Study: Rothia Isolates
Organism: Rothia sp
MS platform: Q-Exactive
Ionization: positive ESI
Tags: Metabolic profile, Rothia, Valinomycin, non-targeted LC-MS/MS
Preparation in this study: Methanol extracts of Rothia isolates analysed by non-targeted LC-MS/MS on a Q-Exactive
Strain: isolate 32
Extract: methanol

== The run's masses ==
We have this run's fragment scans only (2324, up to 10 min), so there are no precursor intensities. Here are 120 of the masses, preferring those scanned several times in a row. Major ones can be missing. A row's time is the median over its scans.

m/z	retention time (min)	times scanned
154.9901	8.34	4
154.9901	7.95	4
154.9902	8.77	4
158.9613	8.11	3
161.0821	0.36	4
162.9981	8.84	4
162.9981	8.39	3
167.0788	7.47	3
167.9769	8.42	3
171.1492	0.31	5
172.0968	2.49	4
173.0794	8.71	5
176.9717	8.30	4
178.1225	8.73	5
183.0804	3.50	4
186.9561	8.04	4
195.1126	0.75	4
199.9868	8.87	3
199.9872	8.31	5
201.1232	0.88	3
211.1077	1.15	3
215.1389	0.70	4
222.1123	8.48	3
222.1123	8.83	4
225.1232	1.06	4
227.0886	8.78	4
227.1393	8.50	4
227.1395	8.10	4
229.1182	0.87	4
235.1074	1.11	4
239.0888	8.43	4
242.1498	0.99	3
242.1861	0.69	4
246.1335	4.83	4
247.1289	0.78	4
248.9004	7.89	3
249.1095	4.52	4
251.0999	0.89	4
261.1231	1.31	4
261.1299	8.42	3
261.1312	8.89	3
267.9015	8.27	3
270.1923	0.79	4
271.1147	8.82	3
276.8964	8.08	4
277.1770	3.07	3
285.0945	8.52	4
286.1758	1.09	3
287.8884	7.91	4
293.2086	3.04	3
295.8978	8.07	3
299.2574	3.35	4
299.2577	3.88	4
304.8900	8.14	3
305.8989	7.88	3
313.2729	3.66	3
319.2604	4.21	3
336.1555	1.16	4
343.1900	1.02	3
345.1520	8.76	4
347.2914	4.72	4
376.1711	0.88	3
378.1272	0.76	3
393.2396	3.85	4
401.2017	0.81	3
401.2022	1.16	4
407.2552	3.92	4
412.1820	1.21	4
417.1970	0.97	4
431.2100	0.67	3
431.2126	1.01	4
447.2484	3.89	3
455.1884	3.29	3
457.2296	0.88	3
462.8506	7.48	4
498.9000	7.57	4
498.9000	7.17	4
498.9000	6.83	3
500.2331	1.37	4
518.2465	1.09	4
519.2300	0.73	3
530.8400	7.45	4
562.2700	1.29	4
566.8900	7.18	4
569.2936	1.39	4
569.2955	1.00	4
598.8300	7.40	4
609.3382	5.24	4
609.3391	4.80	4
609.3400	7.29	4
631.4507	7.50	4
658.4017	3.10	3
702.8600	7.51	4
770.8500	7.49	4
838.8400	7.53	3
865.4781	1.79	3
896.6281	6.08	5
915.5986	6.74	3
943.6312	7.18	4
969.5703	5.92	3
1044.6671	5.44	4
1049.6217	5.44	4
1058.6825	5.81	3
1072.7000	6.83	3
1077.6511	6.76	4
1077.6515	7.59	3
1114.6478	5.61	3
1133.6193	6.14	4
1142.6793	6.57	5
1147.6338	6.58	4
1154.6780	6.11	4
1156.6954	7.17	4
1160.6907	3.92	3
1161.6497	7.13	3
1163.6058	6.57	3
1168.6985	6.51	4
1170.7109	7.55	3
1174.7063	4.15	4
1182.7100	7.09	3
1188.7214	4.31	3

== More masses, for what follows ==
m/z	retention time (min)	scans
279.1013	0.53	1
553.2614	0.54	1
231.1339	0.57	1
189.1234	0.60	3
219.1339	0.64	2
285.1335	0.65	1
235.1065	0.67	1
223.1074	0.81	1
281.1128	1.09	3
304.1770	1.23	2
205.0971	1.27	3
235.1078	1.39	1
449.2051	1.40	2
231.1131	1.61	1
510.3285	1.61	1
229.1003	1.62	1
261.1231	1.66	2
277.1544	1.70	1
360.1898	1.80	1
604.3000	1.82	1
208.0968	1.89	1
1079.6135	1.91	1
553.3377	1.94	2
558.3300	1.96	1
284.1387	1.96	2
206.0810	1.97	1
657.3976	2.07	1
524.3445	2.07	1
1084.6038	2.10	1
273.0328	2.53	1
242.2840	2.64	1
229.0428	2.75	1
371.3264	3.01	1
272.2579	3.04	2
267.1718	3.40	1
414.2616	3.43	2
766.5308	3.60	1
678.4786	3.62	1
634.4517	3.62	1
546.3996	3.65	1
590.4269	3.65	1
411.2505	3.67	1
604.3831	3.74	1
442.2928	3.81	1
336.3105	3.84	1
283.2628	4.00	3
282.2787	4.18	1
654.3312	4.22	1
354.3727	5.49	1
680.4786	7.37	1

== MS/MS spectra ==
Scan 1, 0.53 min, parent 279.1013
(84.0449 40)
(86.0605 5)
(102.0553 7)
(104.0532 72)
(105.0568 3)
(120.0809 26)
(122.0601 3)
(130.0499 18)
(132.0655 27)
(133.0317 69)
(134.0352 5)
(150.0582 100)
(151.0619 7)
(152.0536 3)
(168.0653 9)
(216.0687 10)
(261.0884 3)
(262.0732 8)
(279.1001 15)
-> [M+H]+, C10H18N2O5S, C(CC(N)C(=O)O)C(O)=NC(CCSC)C(=O)O, gamma-Glutamylmethionine [level 2].
Peaks: 279.1001 = precursor; 216.0687 = C9H14NO3S+ (loss of CH5NO2); 168.0653 = C8H10NO3+; 150.0582 = C5H12NO2S+; 133.0317 = C5H9O2S+ (piece *C(CCSC)C(=O)O); 130.0499 = C5H8NO3+; 122.0601 = C7H8NO+; 104.0532 = C4H10NS+; 102.0553 = C4H8NO2+ (piece *CCC(N)C(=O)O); 86.0605 = C4H8NO+; 84.0449 = C4H6NO+

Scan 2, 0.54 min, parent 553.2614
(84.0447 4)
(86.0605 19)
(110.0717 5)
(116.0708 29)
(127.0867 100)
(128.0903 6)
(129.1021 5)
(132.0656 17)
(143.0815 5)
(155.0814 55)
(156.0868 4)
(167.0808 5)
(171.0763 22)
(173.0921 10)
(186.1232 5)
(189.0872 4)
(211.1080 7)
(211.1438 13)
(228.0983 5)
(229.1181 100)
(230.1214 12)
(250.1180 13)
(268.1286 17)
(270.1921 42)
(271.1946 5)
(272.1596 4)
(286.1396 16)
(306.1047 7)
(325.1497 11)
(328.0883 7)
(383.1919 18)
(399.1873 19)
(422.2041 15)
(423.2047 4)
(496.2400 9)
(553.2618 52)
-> Tentatively NCC(=O)N1CCCC1C(=O)N1CC(O)CC1C(=O)NCC(=O)N1CCCC1C(=O)N1CC(O)CC1C(=O)O or a related isomer (C24H36N6O9, [M+H]+).
Peaks: 553.2618 = precursor; 496.2400 = C22H34N5O8+ (loss of C2H3NO); 422.2041 = C19H28N5O6+; 399.1873 = C17H27N4O7+; 383.1919 = C17H27N4O6+; 328.0883 = C11H14N5O7+; 306.1047 = C9H16N5O7+; 286.1396 = C12H20N3O5+; 272.1596 = C12H22N3O4+; 270.1921 = C12H24N5O2+; 268.1286 = C12H18N3O4+; 250.1180 = C12H16N3O3+; 229.1181 = C10H17N2O4+; 228.0983 = C9H14N3O4+; 211.1438 = C11H19N2O2+; 211.1080 = C10H15N2O3+; 189.0872 = C7H13N2O4+; 186.1232 = C8H16N3O2+; 173.0921 = C7H13N2O3+; 171.0763 = C7H11N2O3+; 167.0808 = C8H11N2O2+; 155.0814 = C7H11N2O2+; 143.0815 = C6H11N2O2+; 132.0656 = C5H10NO3+; 129.1021 = C6H13N2O+; 127.0867 = C6H11N2O+; 116.0708 = C5H10NO2+; 110.0717 = C5H8N3+; 86.0605 = C4H8NO+; 84.0447 = C4H6NO+

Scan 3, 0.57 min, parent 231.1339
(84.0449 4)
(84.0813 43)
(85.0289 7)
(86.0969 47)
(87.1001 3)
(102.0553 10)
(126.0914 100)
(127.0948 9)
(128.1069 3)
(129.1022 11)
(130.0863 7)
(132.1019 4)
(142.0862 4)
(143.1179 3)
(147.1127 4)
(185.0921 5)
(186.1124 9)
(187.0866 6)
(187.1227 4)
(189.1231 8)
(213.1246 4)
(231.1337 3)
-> Likely N,N'-Diacetyl-lysine, CC(=O)NCCCCC(NC(C)=O)C(=O)O (C10H18N2O4, [M+H]+).
Peaks: 231.1337 = precursor; 189.1231 = C8H17N2O3+ (loss of C2H2O); 186.1124 = C9H16NO3+ (loss of CH3NO); 185.0921 = C8H13N2O3+ (loss of C2H6O); 147.1127 = C6H15N2O2+ (loss of C4H4O2); 142.0862 = C7H12NO2+ (loss of C3H7NO2); 130.0863 = C6H12NO2+; 129.1022 = C6H13N2O+; 126.0914 = C7H12NO+; 102.0553 = C4H8NO2+; 86.0969 = C5H12N+; 85.0289 = C4H5O2+; 84.0813 = C5H10N+
Structure candidates for C10H18N2O4 [M+H]+, most likely first: 71% N,N'-Diacetyl-lysine, CC(=O)NCCCCC(NC(C)=O)C(=O)O; 29% other

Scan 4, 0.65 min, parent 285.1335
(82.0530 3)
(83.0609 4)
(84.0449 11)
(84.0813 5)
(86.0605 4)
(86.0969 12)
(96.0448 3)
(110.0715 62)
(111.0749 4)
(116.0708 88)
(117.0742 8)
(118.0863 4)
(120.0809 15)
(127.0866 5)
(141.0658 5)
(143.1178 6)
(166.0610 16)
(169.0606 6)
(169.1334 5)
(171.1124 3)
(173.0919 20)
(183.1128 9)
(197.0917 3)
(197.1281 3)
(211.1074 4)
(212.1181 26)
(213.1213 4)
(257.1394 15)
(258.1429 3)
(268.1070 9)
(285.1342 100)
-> Tentatively CYCLO(-HIS-PHE), O=C1NC(Cc2cnc[nH]2)C(=O)NC1Cc1ccccc1 or a related isomer (C15H16N4O2, [M+H]+).
Peaks: 285.1342 = precursor; 257.1394 = C14H17N4O+ (loss of CO); 212.1181 = C13H14N3+ (loss of C2H3NO2); 166.0610 = C7H8N3O2+; 141.0658 = C6H9N2O2+; 127.0866 = C6H11N2O+; 120.0809 = C8H10N+; 118.0863 = C5H12NO2+; 116.0708 = C5H10NO2+; 110.0715 = C5H8N3+; 86.0969 = C5H12N+; 86.0605 = C4H8NO+; 84.0813 = C5H10N+; 84.0449 = C4H6NO+; 83.0609 = C4H7N2+

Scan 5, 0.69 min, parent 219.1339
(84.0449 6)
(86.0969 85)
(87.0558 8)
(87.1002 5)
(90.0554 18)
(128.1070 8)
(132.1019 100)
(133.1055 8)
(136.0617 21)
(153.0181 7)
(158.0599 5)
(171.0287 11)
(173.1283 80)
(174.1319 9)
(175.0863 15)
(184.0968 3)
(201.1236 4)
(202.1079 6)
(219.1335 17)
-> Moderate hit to Serylleucine, CC(C)CC(NC(=O)C(N)CO)C(=O)O; C9H18N2O4 as [M+H]+. The formula is firmer than the structure.
Peaks: 219.1335 = precursor; 201.1236 = C9H17N2O3+ (loss of H2O); 173.1283 = C8H17N2O2+ (loss of CH2O2); 132.1019 = C6H14NO2+ (loss of C3H5NO2); 87.0558 = C3H7N2O+; 86.0969 = C5H12N+

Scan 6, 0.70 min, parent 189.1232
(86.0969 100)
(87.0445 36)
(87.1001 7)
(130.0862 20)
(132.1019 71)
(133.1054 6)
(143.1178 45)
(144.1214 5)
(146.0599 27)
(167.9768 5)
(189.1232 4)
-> Level 3: C8H16N2O3 | [M+H]+ | Gly-Leu or isomer | CC(C)CC(NC(=O)CN)C(=O)O Alternative with the same formula: Gly-Ile (CCC(C)C(NC(=O)CN)C(=O)O).
Peaks: 189.1232 = precursor; 143.1178 = C7H15N2O+ (loss of CH2O2); 132.1019 = C6H14NO2+ (loss of C2H3NO); 86.0969 = C5H12N+

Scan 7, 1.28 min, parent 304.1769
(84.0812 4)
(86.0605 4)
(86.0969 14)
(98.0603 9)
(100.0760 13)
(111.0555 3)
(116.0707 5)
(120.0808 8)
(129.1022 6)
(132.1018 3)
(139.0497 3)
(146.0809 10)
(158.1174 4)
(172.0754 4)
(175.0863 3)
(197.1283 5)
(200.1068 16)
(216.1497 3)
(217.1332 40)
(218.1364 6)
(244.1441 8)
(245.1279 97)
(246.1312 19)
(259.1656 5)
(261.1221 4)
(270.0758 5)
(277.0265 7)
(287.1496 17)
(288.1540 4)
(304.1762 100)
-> [M+H]+ of C15H21N5O2; probably N=C(N)NCCCC1NC(=O)C(Cc2ccccc2)NC1=O or a near isomer.
Peaks: 304.1762 = precursor; 287.1496 = C15H19N4O2+ (loss of NH3); 245.1279 = C14H17N2O2+ (loss of CH5N3); 244.1441 = C14H18N3O+ (loss of CH4N2O); 217.1332 = C13H17N2O+ (loss of C2H5N3O); 200.1068 = C13H14NO+; 197.1283 = C10H17N2O2+; 172.0754 = C11H10NO+; 158.1174 = C8H16NO2+; 129.1022 = C6H13N2O+; 120.0808 = C8H10N+; 116.0707 = C5H10NO2+; 100.0760 = C5H10NO+; 98.0603 = C5H8NO+; 86.0969 = C5H12N+; 84.0812 = C5H10N+

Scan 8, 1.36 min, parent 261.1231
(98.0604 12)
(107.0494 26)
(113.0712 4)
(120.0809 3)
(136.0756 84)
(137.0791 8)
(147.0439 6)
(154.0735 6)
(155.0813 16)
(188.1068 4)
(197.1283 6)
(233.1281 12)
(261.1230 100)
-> [M+H]+ of C14H16N2O3. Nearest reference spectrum cyclo(tyrosyl-prolyl), O=C1C(Cc2ccc(O)cc2)N=C(O)C2CCCN12; the fit is partial, so an isomer is as likely.
Peaks: 261.1230 = precursor; 233.1281 = C13H17N2O2+ (loss of CO); 188.1068 = C12H14NO+ (loss of C2H3NO2); 155.0813 = C7H11N2O2+; 147.0439 = C9H7O2+; 136.0756 = C8H10NO+; 113.0712 = C5H9N2O+; 107.0494 = C7H7O+; 98.0604 = C5H8NO+

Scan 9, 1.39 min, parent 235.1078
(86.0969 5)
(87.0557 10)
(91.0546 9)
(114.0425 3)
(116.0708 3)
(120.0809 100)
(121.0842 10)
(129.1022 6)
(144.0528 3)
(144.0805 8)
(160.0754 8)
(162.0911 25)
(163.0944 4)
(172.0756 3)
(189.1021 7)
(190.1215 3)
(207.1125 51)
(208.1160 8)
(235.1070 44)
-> Tentatively CYCLO(-PHE-SER), O=C1NC(Cc2ccccc2)C(=O)NC1CO or a related isomer (C12H14N2O3, [M+H]+).
Peaks: 235.1070 = precursor; 207.1125 = C11H15N2O2+ (loss of CO); 189.1021 = C11H13N2O+ (loss of CH2O2); 162.0911 = C10H12NO+ (loss of C2H3NO2); 160.0754 = C10H10NO+ (loss of C2H5NO2); 144.0805 = C10H10N+ (loss of C2H5NO3); 120.0809 = C8H10N+; 91.0546 = C7H7+; 87.0557 = C3H7N2O+

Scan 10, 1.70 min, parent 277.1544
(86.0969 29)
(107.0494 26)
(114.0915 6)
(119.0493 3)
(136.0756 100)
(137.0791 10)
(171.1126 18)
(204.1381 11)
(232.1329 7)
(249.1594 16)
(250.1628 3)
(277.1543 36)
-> [M+H]+ of Cyclo(Tyr-Leu) (C15H20N2O3); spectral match. CC(C)CC1NC(=O)C(Cc2ccc(O)cc2)NC1=O Isomers are not excluded.
Peaks: 277.1543 = precursor; 249.1594 = C14H21N2O2+ (loss of CO); 232.1329 = C14H18NO2+ (loss of CH3NO); 204.1381 = C13H18NO+ (loss of C2H3NO2); 171.1126 = C8H15N2O2+; 136.0756 = C8H10NO+; 119.0493 = C8H7O+; 114.0915 = C6H12NO+; 107.0494 = C7H7O+; 86.0969 = C5H12N+

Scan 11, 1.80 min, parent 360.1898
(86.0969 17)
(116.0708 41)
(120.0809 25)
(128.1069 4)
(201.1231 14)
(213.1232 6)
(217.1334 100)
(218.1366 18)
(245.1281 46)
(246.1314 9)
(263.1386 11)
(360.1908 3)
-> [M+H]+ of C19H25N3O4; probably Pro-Phe-Pro, O=C(NC(Cc1ccccc1)C(=O)N1CCCC1C(=O)O)C1CCCN1 or a near isomer.
Peaks: 360.1908 = precursor; 263.1386 = C14H19N2O3+ (loss of C5H7NO); 245.1281 = C14H17N2O2+; 217.1334 = C13H17N2O+; 213.1232 = C10H17N2O3+; 201.1231 = C9H17N2O3+; 128.1069 = C7H14NO+; 120.0809 = C8H10N+; 116.0708 = C5H10NO2+; 86.0969 = C5H12N+

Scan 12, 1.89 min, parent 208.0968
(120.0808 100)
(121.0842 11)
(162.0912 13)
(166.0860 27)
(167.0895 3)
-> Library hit: N-acetylphenylalanine; C11H13NO3; [M+H]+; CC(=O)NC(Cc1ccccc1)C(=O)O.
Peaks: 166.0860 = C9H12NO2+ (loss of C2H2O); 162.0912 = C10H12NO+ (loss of CH2O2); 120.0808 = C8H10N+ phenylalanine immonium

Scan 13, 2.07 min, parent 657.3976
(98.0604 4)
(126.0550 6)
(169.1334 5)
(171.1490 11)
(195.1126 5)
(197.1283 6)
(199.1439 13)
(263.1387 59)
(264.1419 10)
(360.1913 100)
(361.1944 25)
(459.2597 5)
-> [M+H]+ of C34H52N6O7; probably CC(C)C(N)C(=O)NC(C(=O)NC(C(=O)N1CCCC1C(=O)N1CCCC1C(=O)NC(Cc1ccccc1)C(=O)O)C(C)C)C(C)C or a near isomer.
Peaks: 459.2597 = C24H35N4O5+; 360.1913 = C19H26N3O4+; 263.1387 = C14H19N2O3+; 199.1439 = C10H19N2O2+; 197.1283 = C10H17N2O2+; 195.1126 = C10H15N2O2+; 171.1490 = C9H19N2O+; 169.1334 = C9H17N2O+; 126.0550 = C6H8NO2+; 98.0604 = C5H8NO+

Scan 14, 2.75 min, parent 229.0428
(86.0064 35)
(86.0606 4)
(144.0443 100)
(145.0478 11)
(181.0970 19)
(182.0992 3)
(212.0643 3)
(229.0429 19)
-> Tentatively Indothiazinone, O=C(c1nccs1)c1c[nH]c2ccccc12 (C12H8N2OS, [M+H]+). The call may need more than this one scan.
Peaks: 229.0429 = precursor; 144.0443 = C9H6NO+ (loss of C3H3NS); 86.0064 = C3H4NS+
Structure candidates for C12H8N2OS [M+H]+, most likely first: 56% Indothiazinone, O=C(c1nccs1)c1c[nH]c2ccccc12; 44% other

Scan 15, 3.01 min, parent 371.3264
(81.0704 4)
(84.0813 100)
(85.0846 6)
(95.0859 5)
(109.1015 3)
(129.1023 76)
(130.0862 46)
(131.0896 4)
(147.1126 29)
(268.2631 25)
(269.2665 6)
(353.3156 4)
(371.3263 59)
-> Level 2: C21H42N2O3 | [M+H]+ | CCCCCCCCCCCCCCC(=O)NC(CCCCN)C(=O)O Chain, branch and double-bond positions are not determined.
Peaks: 371.3263 = precursor; 353.3156 = C21H41N2O2+ (loss of H2O); 268.2631 = C17H34NO+; 147.1126 = C6H15N2O2+; 130.0862 = C6H12NO2+; 129.1023 = C6H13N2O+; 109.1015 = C8H13+; 95.0859 = C7H11+; 84.0813 = C5H10N+; 81.0704 = C6H9+

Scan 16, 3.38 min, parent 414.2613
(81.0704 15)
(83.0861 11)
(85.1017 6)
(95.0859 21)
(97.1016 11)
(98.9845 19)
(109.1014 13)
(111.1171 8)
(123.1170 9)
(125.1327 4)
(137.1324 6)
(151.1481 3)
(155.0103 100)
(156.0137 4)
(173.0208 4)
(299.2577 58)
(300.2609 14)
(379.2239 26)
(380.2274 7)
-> A weak lead: LPA 15:0, C18H37O7P, [M+NH4]+.
Peaks: 379.2239 = C18H36O6P+ (loss of H2O + NH3); 155.0103 = C3H8O5P+; 137.1324 = C10H17+; 125.1327 = C9H17+; 123.1170 = C9H15+; 111.1171 = C8H15+; 109.1014 = C8H13+; 98.9845 = H4O4P+; 97.1016 = C7H13+; 95.0859 = C7H11+; 85.1017 = C6H13+; 83.0861 = C6H11+; 81.0704 = C6H9+

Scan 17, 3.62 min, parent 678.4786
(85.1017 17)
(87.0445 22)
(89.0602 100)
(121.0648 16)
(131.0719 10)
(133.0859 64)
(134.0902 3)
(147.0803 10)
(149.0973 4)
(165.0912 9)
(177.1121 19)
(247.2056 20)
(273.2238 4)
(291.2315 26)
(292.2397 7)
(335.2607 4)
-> Tentatively CCCCCCCCCc1ccc(OCCOCCOCCOCCOCCOCCOCCOCCOCCOCCO)cc1 or a related isomer (C35H64O11, [M+NH4]+).
Peaks: 291.2315 = C19H31O2+; 247.2056 = C17H27O+; 177.1121 = C8H17O4+; 165.0912 = C10H13O2+; 147.0803 = C10H11O+; 133.0859 = C6H13O3+; 121.0648 = C8H9O+; 89.0602 = C4H9O2+; 87.0445 = C4H7O2+; 85.1017 = C6H13+
Structure candidates for C35H64O11 [M+NH4]+, most likely first: 18% CCCCCCCCCc1ccc(OCCOCCOCCOCCOCCOCCOCCOCCOCCOCCO)cc1; 14% CCCCCCC(C)(C)c1ccc(OCCOCCOCCOCCOCCOCCOCCOCCOCCOCCO)cc1; 6% CC(C)CC(C)CC(C)c1ccc(OCCOCCOCCOCCOCCOCCOCCOCCOCCOCCO)cc1; 62% other

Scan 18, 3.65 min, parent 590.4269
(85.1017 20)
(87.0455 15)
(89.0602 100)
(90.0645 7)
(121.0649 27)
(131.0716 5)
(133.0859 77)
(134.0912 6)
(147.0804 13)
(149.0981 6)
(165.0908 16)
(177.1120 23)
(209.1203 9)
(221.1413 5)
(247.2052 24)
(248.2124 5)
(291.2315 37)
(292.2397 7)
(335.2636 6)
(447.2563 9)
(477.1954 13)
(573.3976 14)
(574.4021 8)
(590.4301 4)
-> Tentatively CCCCCCCCCc1ccc(OCCOCCOCCOCCOCCOCCOCCOCCO)cc1 or a related isomer (C31H56O9, [M+NH4]+).
Peaks: 590.4301 = precursor; 573.3976 = C31H57O9+ (loss of NH3); 291.2315 = C19H31O2+; 247.2052 = C17H27O+; 165.0908 = C10H13O2+; 147.0804 = C10H11O+; 121.0649 = C8H9O+; 85.1017 = C6H13+
Structure candidates for C31H56O9 [M+NH4]+, most likely first: 30% CCCCCCCCCc1ccc(OCCOCCOCCOCCOCCOCCOCCOCCO)cc1; 20% CCCCCCC(C)(C)c1ccc(OCCOCCOCCOCCOCCOCCOCCOCCO)cc1; 50% other

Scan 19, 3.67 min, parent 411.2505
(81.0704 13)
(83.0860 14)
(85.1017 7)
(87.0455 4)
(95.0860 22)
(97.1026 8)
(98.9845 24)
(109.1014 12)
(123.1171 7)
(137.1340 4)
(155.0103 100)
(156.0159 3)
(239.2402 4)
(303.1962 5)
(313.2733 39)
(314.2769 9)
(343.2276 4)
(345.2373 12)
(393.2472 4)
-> Likely the lipid LPA 16:0 (C19H39O7P, [M+H]+).
Peaks: 313.2733 = C19H37O3+ (loss of H3PO4); 303.1962 = C19H27O3+; 155.0103 = C3H8O5P+; 123.1171 = C9H15+; 109.1014 = C8H13+; 98.9845 = H4O4P+; 95.0860 = C7H11+; 85.1017 = C6H13+; 83.0860 = C6H11+; 81.0704 = C6H9+

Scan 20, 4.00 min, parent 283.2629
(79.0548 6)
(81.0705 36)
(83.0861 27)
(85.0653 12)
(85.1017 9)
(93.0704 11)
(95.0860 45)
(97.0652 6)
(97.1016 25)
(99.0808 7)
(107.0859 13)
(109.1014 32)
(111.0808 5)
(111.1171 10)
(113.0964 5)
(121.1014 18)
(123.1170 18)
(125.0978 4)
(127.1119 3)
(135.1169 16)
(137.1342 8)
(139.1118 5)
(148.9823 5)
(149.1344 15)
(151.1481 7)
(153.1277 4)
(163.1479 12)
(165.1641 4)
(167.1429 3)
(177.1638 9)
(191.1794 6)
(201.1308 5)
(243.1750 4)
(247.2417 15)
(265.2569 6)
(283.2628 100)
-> Level 3: C18H34O2 | [M+H]+ | FA 18:1 or isomer.
Peaks: 283.2628 = precursor; 247.2417 = C18H31+ (loss of 2 H2O); 167.1429 = C11H19O+; 151.1481 = C11H19+; 139.1118 = C9H15O+; 135.1169 = C10H15+; 123.1170 = C9H15+; 121.1014 = C9H13+; 113.0964 = C7H13O+; 111.1171 = C8H15+; 111.0808 = C7H11O+; 109.1014 = C8H13+; 107.0859 = C8H11+; 99.0808 = C6H11O+; 97.1016 = C7H13+; 97.0652 = C6H9O+; 95.0860 = C7H11+; 93.0704 = C7H9+; 85.1017 = C6H13+; 85.0653 = C5H9O+; 83.0861 = C6H11+; 81.0705 = C6H9+; 79.0548 = C6H7+

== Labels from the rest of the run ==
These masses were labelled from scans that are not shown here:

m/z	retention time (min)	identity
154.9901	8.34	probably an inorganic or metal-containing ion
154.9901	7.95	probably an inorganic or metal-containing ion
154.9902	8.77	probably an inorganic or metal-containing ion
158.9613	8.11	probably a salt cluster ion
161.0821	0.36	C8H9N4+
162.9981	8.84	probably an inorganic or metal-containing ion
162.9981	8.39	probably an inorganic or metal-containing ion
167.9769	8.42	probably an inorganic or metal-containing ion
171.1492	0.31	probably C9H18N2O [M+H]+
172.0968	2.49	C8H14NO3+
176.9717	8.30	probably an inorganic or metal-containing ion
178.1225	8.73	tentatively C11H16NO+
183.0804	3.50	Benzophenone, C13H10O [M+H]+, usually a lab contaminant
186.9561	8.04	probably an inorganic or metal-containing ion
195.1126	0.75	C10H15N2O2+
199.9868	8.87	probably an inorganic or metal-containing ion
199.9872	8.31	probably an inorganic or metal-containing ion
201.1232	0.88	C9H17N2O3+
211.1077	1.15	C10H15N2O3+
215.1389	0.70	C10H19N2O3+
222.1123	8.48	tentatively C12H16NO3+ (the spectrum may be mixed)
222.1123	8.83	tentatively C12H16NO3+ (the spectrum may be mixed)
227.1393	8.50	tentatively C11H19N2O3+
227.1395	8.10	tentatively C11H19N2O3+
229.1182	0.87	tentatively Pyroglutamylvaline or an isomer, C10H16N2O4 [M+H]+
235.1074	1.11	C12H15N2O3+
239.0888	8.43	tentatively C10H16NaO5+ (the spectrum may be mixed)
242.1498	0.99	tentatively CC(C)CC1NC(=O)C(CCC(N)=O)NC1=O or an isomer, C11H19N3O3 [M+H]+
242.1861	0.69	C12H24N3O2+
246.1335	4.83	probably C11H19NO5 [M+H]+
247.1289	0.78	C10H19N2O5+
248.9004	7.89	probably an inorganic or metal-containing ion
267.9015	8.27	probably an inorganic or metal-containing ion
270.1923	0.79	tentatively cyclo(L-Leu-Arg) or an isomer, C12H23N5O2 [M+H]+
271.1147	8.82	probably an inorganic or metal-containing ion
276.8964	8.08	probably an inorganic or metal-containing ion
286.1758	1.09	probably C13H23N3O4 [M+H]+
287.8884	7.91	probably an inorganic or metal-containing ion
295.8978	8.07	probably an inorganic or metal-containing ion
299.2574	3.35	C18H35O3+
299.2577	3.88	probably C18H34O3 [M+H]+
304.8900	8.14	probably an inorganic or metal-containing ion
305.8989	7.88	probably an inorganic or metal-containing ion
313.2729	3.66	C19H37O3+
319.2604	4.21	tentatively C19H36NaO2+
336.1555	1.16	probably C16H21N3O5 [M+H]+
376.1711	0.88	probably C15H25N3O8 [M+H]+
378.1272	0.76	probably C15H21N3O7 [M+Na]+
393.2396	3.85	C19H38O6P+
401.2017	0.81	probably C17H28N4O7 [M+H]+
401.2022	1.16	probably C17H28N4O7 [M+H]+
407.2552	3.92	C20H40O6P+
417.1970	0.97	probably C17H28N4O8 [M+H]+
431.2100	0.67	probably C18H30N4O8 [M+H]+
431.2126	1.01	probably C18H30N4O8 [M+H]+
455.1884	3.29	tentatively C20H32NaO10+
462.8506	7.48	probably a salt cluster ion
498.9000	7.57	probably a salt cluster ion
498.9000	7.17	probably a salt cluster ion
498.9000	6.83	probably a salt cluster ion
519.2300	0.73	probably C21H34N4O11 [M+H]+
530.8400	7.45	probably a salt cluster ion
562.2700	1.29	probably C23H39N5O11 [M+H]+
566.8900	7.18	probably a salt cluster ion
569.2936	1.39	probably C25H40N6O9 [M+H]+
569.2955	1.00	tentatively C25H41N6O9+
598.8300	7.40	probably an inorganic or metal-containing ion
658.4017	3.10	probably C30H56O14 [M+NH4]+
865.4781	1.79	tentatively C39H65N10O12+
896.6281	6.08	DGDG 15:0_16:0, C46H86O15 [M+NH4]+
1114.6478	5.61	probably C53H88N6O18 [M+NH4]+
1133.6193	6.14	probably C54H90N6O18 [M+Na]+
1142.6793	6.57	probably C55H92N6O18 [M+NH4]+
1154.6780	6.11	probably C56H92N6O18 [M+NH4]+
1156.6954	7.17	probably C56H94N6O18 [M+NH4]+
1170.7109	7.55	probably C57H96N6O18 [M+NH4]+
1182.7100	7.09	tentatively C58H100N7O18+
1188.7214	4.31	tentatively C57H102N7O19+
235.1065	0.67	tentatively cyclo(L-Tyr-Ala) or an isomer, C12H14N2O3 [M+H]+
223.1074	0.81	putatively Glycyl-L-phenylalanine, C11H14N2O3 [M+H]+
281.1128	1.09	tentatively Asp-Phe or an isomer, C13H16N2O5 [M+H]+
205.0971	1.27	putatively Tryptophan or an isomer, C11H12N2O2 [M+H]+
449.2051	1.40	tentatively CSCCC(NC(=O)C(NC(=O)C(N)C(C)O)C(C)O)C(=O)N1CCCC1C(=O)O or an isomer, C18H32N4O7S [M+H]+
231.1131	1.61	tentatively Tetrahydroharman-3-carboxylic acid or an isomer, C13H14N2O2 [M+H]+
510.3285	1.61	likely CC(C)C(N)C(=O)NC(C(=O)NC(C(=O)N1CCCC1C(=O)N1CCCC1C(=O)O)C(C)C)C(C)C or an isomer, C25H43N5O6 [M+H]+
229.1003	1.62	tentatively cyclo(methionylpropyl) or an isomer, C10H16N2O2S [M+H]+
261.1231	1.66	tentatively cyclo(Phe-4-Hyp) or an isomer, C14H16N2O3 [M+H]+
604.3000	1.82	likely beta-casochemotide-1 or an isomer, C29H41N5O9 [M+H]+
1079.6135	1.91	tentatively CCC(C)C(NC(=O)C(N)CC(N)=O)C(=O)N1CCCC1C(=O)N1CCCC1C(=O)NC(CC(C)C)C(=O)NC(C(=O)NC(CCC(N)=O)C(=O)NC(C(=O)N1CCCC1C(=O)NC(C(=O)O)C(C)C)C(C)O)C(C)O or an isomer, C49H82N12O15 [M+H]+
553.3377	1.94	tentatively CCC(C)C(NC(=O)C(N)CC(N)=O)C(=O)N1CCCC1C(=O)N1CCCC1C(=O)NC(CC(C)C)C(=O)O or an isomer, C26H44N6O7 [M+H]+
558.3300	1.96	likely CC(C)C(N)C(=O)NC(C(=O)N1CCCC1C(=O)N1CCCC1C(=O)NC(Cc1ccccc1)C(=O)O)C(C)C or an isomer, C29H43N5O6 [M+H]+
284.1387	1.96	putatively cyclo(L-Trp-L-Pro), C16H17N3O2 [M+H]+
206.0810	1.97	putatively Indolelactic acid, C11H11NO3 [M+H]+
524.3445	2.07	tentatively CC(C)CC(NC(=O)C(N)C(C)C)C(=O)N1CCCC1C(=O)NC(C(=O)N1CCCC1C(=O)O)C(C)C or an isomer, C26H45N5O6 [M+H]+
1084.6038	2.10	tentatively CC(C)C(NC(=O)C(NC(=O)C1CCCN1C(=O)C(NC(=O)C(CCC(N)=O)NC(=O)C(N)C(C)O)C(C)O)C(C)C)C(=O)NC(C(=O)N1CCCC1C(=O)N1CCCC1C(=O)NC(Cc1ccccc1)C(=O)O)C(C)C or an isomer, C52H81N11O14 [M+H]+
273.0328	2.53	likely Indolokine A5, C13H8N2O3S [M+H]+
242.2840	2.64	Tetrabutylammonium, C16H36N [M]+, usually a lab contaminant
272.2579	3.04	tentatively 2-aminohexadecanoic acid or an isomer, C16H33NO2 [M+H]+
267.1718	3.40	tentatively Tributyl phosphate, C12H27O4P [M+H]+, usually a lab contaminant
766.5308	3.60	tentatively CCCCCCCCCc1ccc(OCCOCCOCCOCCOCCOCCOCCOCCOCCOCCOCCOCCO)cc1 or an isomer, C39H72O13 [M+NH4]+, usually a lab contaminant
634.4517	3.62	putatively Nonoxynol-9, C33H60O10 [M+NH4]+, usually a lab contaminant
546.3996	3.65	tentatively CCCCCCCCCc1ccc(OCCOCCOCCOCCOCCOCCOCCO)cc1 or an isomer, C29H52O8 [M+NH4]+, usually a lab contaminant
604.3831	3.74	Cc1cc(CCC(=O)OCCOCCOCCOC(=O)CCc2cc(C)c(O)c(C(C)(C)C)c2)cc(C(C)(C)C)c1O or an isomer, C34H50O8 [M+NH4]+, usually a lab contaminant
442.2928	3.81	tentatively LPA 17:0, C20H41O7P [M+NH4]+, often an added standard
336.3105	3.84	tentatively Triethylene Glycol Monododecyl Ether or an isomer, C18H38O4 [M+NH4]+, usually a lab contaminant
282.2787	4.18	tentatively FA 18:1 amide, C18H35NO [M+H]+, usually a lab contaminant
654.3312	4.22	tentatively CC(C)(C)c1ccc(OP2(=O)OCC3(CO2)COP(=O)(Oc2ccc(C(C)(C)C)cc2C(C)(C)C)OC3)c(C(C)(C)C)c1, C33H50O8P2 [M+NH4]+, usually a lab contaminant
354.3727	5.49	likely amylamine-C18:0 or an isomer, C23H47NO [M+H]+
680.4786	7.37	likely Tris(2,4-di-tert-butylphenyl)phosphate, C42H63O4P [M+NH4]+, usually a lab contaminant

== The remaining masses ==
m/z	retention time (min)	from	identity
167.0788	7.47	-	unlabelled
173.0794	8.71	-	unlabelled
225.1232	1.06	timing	probably [M+H-NH3]+ of the molecule that gives 242.1498 (tentatively CC(C)CC1NC(=O)C(CCC(N)=O)NC1=O or an isomer)
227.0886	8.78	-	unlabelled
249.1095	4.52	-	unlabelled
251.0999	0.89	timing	probably [M+Na]+ of the molecule that gives 229.1182 (tentatively Pyroglutamylvaline or an isomer)
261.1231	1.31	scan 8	tentatively cyclo(tyrosyl-prolyl) or an isomer, C14H16N2O3 [M+H]+
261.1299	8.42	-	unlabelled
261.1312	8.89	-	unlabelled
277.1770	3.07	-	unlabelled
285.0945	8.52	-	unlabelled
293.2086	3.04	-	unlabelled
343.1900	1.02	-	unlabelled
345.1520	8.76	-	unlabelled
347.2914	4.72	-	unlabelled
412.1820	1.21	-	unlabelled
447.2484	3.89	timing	probably [M+Na]+ of the molecule that gives 442.2928 (tentatively LPA 17:0), often an added standard
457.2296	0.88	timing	probably [2M+H]+ of the molecule that gives 229.1182 (tentatively Pyroglutamylvaline or an isomer)
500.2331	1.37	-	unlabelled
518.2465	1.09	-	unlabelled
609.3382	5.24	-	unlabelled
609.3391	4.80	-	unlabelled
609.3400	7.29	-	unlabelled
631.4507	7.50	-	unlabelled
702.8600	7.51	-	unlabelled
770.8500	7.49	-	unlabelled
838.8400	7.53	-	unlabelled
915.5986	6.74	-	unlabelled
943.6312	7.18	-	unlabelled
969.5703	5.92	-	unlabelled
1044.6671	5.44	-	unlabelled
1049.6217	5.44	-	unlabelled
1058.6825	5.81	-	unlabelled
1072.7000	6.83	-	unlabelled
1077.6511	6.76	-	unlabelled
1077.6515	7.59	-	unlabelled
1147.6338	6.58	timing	probably [M+Na]+ of the molecule that gives 1142.6793 (C55H92N6O18)
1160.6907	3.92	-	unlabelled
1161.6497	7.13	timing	probably [M+Na]+ of the molecule that gives 1156.6954 (C56H94N6O18)
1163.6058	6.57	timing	probably [M+K]+ of the molecule that gives 1142.6793 (C55H92N6O18)
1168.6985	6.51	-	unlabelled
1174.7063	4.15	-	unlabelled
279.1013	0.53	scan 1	putatively gamma-Glutamylmethionine, C10H18N2O5S [M+H]+
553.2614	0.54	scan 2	tentatively NCC(=O)N1CCCC1C(=O)N1CC(O)CC1C(=O)NCC(=O)N1CCCC1C(=O)N1CC(O)CC1C(=O)O or an isomer, C24H36N6O9 [M+H]+
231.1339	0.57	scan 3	likely N,N'-Diacetyl-lysine, C10H18N2O4 [M+H]+
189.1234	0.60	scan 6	tentatively Gly-Leu or an isomer, C8H16N2O3 [M+H]+
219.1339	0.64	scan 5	tentatively Serylleucine or an isomer, C9H18N2O4 [M+H]+
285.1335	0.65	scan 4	tentatively CYCLO(-HIS-PHE) or an isomer, C15H16N4O2 [M+H]+
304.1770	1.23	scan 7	likely N=C(N)NCCCC1NC(=O)C(Cc2ccccc2)NC1=O or an isomer, C15H21N5O2 [M+H]+
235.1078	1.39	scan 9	tentatively CYCLO(-PHE-SER) or an isomer, C12H14N2O3 [M+H]+
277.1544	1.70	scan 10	putatively Cyclo(Tyr-Leu) or an isomer, C15H20N2O3 [M+H]+
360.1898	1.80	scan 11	likely Pro-Phe-Pro or an isomer, C19H25N3O4 [M+H]+
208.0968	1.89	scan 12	putatively N-acetylphenylalanine, C11H13NO3 [M+H]+
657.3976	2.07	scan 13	likely CC(C)C(N)C(=O)NC(C(=O)NC(C(=O)N1CCCC1C(=O)N1CCCC1C(=O)NC(Cc1ccccc1)C(=O)O)C(C)C)C(C)C or an isomer, C34H52N6O7 [M+H]+
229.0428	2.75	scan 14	tentatively Indothiazinone, C12H8N2OS [M+H]+
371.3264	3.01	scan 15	putatively CCCCCCCCCCCCCCC(=O)NC(CCCCN)C(=O)O or an isomer, C21H42N2O3 [M+H]+
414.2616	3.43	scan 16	tentatively LPA 15:0, C18H37O7P [M+NH4]+
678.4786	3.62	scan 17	tentatively CCCCCCCCCc1ccc(OCCOCCOCCOCCOCCOCCOCCOCCOCCOCCO)cc1 or an isomer, C35H64O11 [M+NH4]+, usually a lab contaminant
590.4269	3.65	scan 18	tentatively CCCCCCCCCc1ccc(OCCOCCOCCOCCOCCOCCOCCOCCO)cc1 or an isomer, C31H56O9 [M+NH4]+, usually a lab contaminant
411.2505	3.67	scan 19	likely LPA 16:0, C19H39O7P [M+H]+
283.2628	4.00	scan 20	tentatively FA 18:1 or an isomer, C18H34O2 [M+H]+

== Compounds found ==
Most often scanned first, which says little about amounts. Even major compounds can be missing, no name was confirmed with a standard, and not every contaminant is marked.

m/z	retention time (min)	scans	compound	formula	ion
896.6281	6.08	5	DGDG 15:0_16:0	C46H86O15	[M+NH4]+
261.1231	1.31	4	tentatively cyclo(tyrosyl-prolyl) or an isomer	C14H16N2O3	[M+H]+
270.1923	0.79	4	tentatively cyclo(L-Leu-Arg) or an isomer	C12H23N5O2	[M+H]+
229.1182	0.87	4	tentatively Pyroglutamylvaline or an isomer	C10H16N2O4	[M+H]+
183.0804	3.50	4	Benzophenone, usually a lab contaminant	C13H10O	[M+H]+
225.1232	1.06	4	tentatively CC(C)CC1NC(=O)C(CCC(N)=O)NC1=O or an isomer	C11H19N3O3	probably [M+H-NH3]+
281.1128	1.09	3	tentatively Asp-Phe or an isomer	C13H16N2O5	[M+H]+
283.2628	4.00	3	tentatively FA 18:1 or an isomer	C18H34O2	[M+H]+
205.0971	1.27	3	putatively Tryptophan or an isomer	C11H12N2O2	[M+H]+
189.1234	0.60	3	tentatively Gly-Leu or an isomer	C8H16N2O3	[M+H]+
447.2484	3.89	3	tentatively LPA 17:0, often an added standard	C20H41O7P	probably [M+Na]+
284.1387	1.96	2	putatively cyclo(L-Trp-L-Pro)	C16H17N3O2	[M+H]+
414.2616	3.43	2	tentatively LPA 15:0	C18H37O7P	[M+NH4]+
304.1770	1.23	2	likely N=C(N)NCCCC1NC(=O)C(Cc2ccccc2)NC1=O or an isomer	C15H21N5O2	[M+H]+
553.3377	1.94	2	tentatively CCC(C)C(NC(=O)C(N)CC(N)=O)C(=O)N1CCCC1C(=O)N1CCCC1C(=O)NC(CC(C)C)C(=O)O or an isomer	C26H44N6O7	[M+H]+
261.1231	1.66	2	tentatively cyclo(Phe-4-Hyp) or an isomer	C14H16N2O3	[M+H]+
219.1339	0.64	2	tentatively Serylleucine or an isomer	C9H18N2O4	[M+H]+
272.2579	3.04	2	tentatively 2-aminohexadecanoic acid or an isomer	C16H33NO2	[M+H]+
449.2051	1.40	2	tentatively CSCCC(NC(=O)C(NC(=O)C(N)C(C)O)C(C)O)C(=O)N1CCCC1C(=O)O or an isomer	C18H32N4O7S	[M+H]+
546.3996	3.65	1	tentatively CCCCCCCCCc1ccc(OCCOCCOCCOCCOCCOCCOCCO)cc1 or an isomer, usually a lab contaminant	C29H52O8	[M+NH4]+
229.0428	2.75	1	tentatively Indothiazinone	C12H8N2OS	[M+H]+
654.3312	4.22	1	tentatively CC(C)(C)c1ccc(OP2(=O)OCC3(CO2)COP(=O)(Oc2ccc(C(C)(C)C)cc2C(C)(C)C)OC3)c(C(C)(C)C)c1, usually a lab contaminant	C33H50O8P2	[M+NH4]+
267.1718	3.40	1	tentatively Tributyl phosphate, usually a lab contaminant	C12H27O4P	[M+H]+
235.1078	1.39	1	tentatively CYCLO(-PHE-SER) or an isomer	C12H14N2O3	[M+H]+
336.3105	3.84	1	tentatively Triethylene Glycol Monododecyl Ether or an isomer, usually a lab contaminant	C18H38O4	[M+NH4]+
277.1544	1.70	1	putatively Cyclo(Tyr-Leu) or an isomer	C15H20N2O3	[M+H]+
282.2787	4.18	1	tentatively FA 18:1 amide, usually a lab contaminant	C18H35NO	[M+H]+
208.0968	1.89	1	putatively N-acetylphenylalanine	C11H13NO3	[M+H]+
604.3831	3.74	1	Cc1cc(CCC(=O)OCCOCCOCCOC(=O)CCc2cc(C)c(O)c(C(C)(C)C)c2)cc(C(C)(C)C)c1O or an isomer, usually a lab contaminant	C34H50O8	[M+NH4]+
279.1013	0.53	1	putatively gamma-Glutamylmethionine	C10H18N2O5S	[M+H]+
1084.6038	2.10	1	tentatively CC(C)C(NC(=O)C(NC(=O)C1CCCN1C(=O)C(NC(=O)C(CCC(N)=O)NC(=O)C(N)C(C)O)C(C)O)C(C)C)C(=O)NC(C(=O)N1CCCC1C(=O)N1CCCC1C(=O)NC(Cc1ccccc1)C(=O)O)C(C)C or an isomer	C52H81N11O14	[M+H]+
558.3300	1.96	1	likely CC(C)C(N)C(=O)NC(C(=O)N1CCCC1C(=O)N1CCCC1C(=O)NC(Cc1ccccc1)C(=O)O)C(C)C or an isomer	C29H43N5O6	[M+H]+
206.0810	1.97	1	putatively Indolelactic acid	C11H11NO3	[M+H]+
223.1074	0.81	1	putatively Glycyl-L-phenylalanine	C11H14N2O3	[M+H]+
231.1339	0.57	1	likely N,N'-Diacetyl-lysine	C10H18N2O4	[M+H]+
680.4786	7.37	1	likely Tris(2,4-di-tert-butylphenyl)phosphate, usually a lab contaminant	C42H63O4P	[M+NH4]+
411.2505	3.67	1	likely LPA 16:0	C19H39O7P	[M+H]+
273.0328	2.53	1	likely Indolokine A5	C13H8N2O3S	[M+H]+
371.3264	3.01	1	putatively CCCCCCCCCCCCCCC(=O)NC(CCCCN)C(=O)O or an isomer	C21H42N2O3	[M+H]+
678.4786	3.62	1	tentatively CCCCCCCCCc1ccc(OCCOCCOCCOCCOCCOCCOCCOCCOCCOCCO)cc1 or an isomer, usually a lab contaminant	C35H64O11	[M+NH4]+
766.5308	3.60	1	tentatively CCCCCCCCCc1ccc(OCCOCCOCCOCCOCCOCCOCCOCCOCCOCCOCCOCCO)cc1 or an isomer, usually a lab contaminant	C39H72O13	[M+NH4]+
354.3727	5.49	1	likely amylamine-C18:0 or an isomer	C23H47NO	[M+H]+
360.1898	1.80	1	likely Pro-Phe-Pro or an isomer	C19H25N3O4	[M+H]+
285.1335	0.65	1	tentatively CYCLO(-HIS-PHE) or an isomer	C15H16N4O2	[M+H]+
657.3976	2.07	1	likely CC(C)C(N)C(=O)NC(C(=O)NC(C(=O)N1CCCC1C(=O)N1CCCC1C(=O)NC(Cc1ccccc1)C(=O)O)C(C)C)C(C)C or an isomer	C34H52N6O7	[M+H]+
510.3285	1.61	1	likely CC(C)C(N)C(=O)NC(C(=O)NC(C(=O)N1CCCC1C(=O)N1CCCC1C(=O)O)C(C)C)C(C)C or an isomer	C25H43N5O6	[M+H]+
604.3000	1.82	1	likely beta-casochemotide-1 or an isomer	C29H41N5O9	[M+H]+
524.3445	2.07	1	tentatively CC(C)CC(NC(=O)C(N)C(C)C)C(=O)N1CCCC1C(=O)NC(C(=O)N1CCCC1C(=O)O)C(C)C or an isomer	C26H45N5O6	[M+H]+
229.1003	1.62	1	tentatively cyclo(methionylpropyl) or an isomer	C10H16N2O2S	[M+H]+
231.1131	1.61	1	tentatively Tetrahydroharman-3-carboxylic acid or an isomer	C13H14N2O2	[M+H]+
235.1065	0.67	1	tentatively cyclo(L-Tyr-Ala) or an isomer	C12H14N2O3	[M+H]+
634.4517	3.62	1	putatively Nonoxynol-9, usually a lab contaminant	C33H60O10	[M+NH4]+
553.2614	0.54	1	tentatively NCC(=O)N1CCCC1C(=O)N1CC(O)CC1C(=O)NCC(=O)N1CCCC1C(=O)N1CC(O)CC1C(=O)O or an isomer	C24H36N6O9	[M+H]+
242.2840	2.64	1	Tetrabutylammonium, usually a lab contaminant	C16H36N	[M]+
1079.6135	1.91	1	tentatively CCC(C)C(NC(=O)C(N)CC(N)=O)C(=O)N1CCCC1C(=O)N1CCCC1C(=O)NC(CC(C)C)C(=O)NC(C(=O)NC(CCC(N)=O)C(=O)NC(C(=O)N1CCCC1C(=O)NC(C(=O)O)C(C)C)C(C)O)C(C)O or an isomer	C49H82N12O15	[M+H]+
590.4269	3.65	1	tentatively CCCCCCCCCc1ccc(OCCOCCOCCOCCOCCOCCOCCOCCO)cc1 or an isomer, usually a lab contaminant	C31H56O9	[M+NH4]+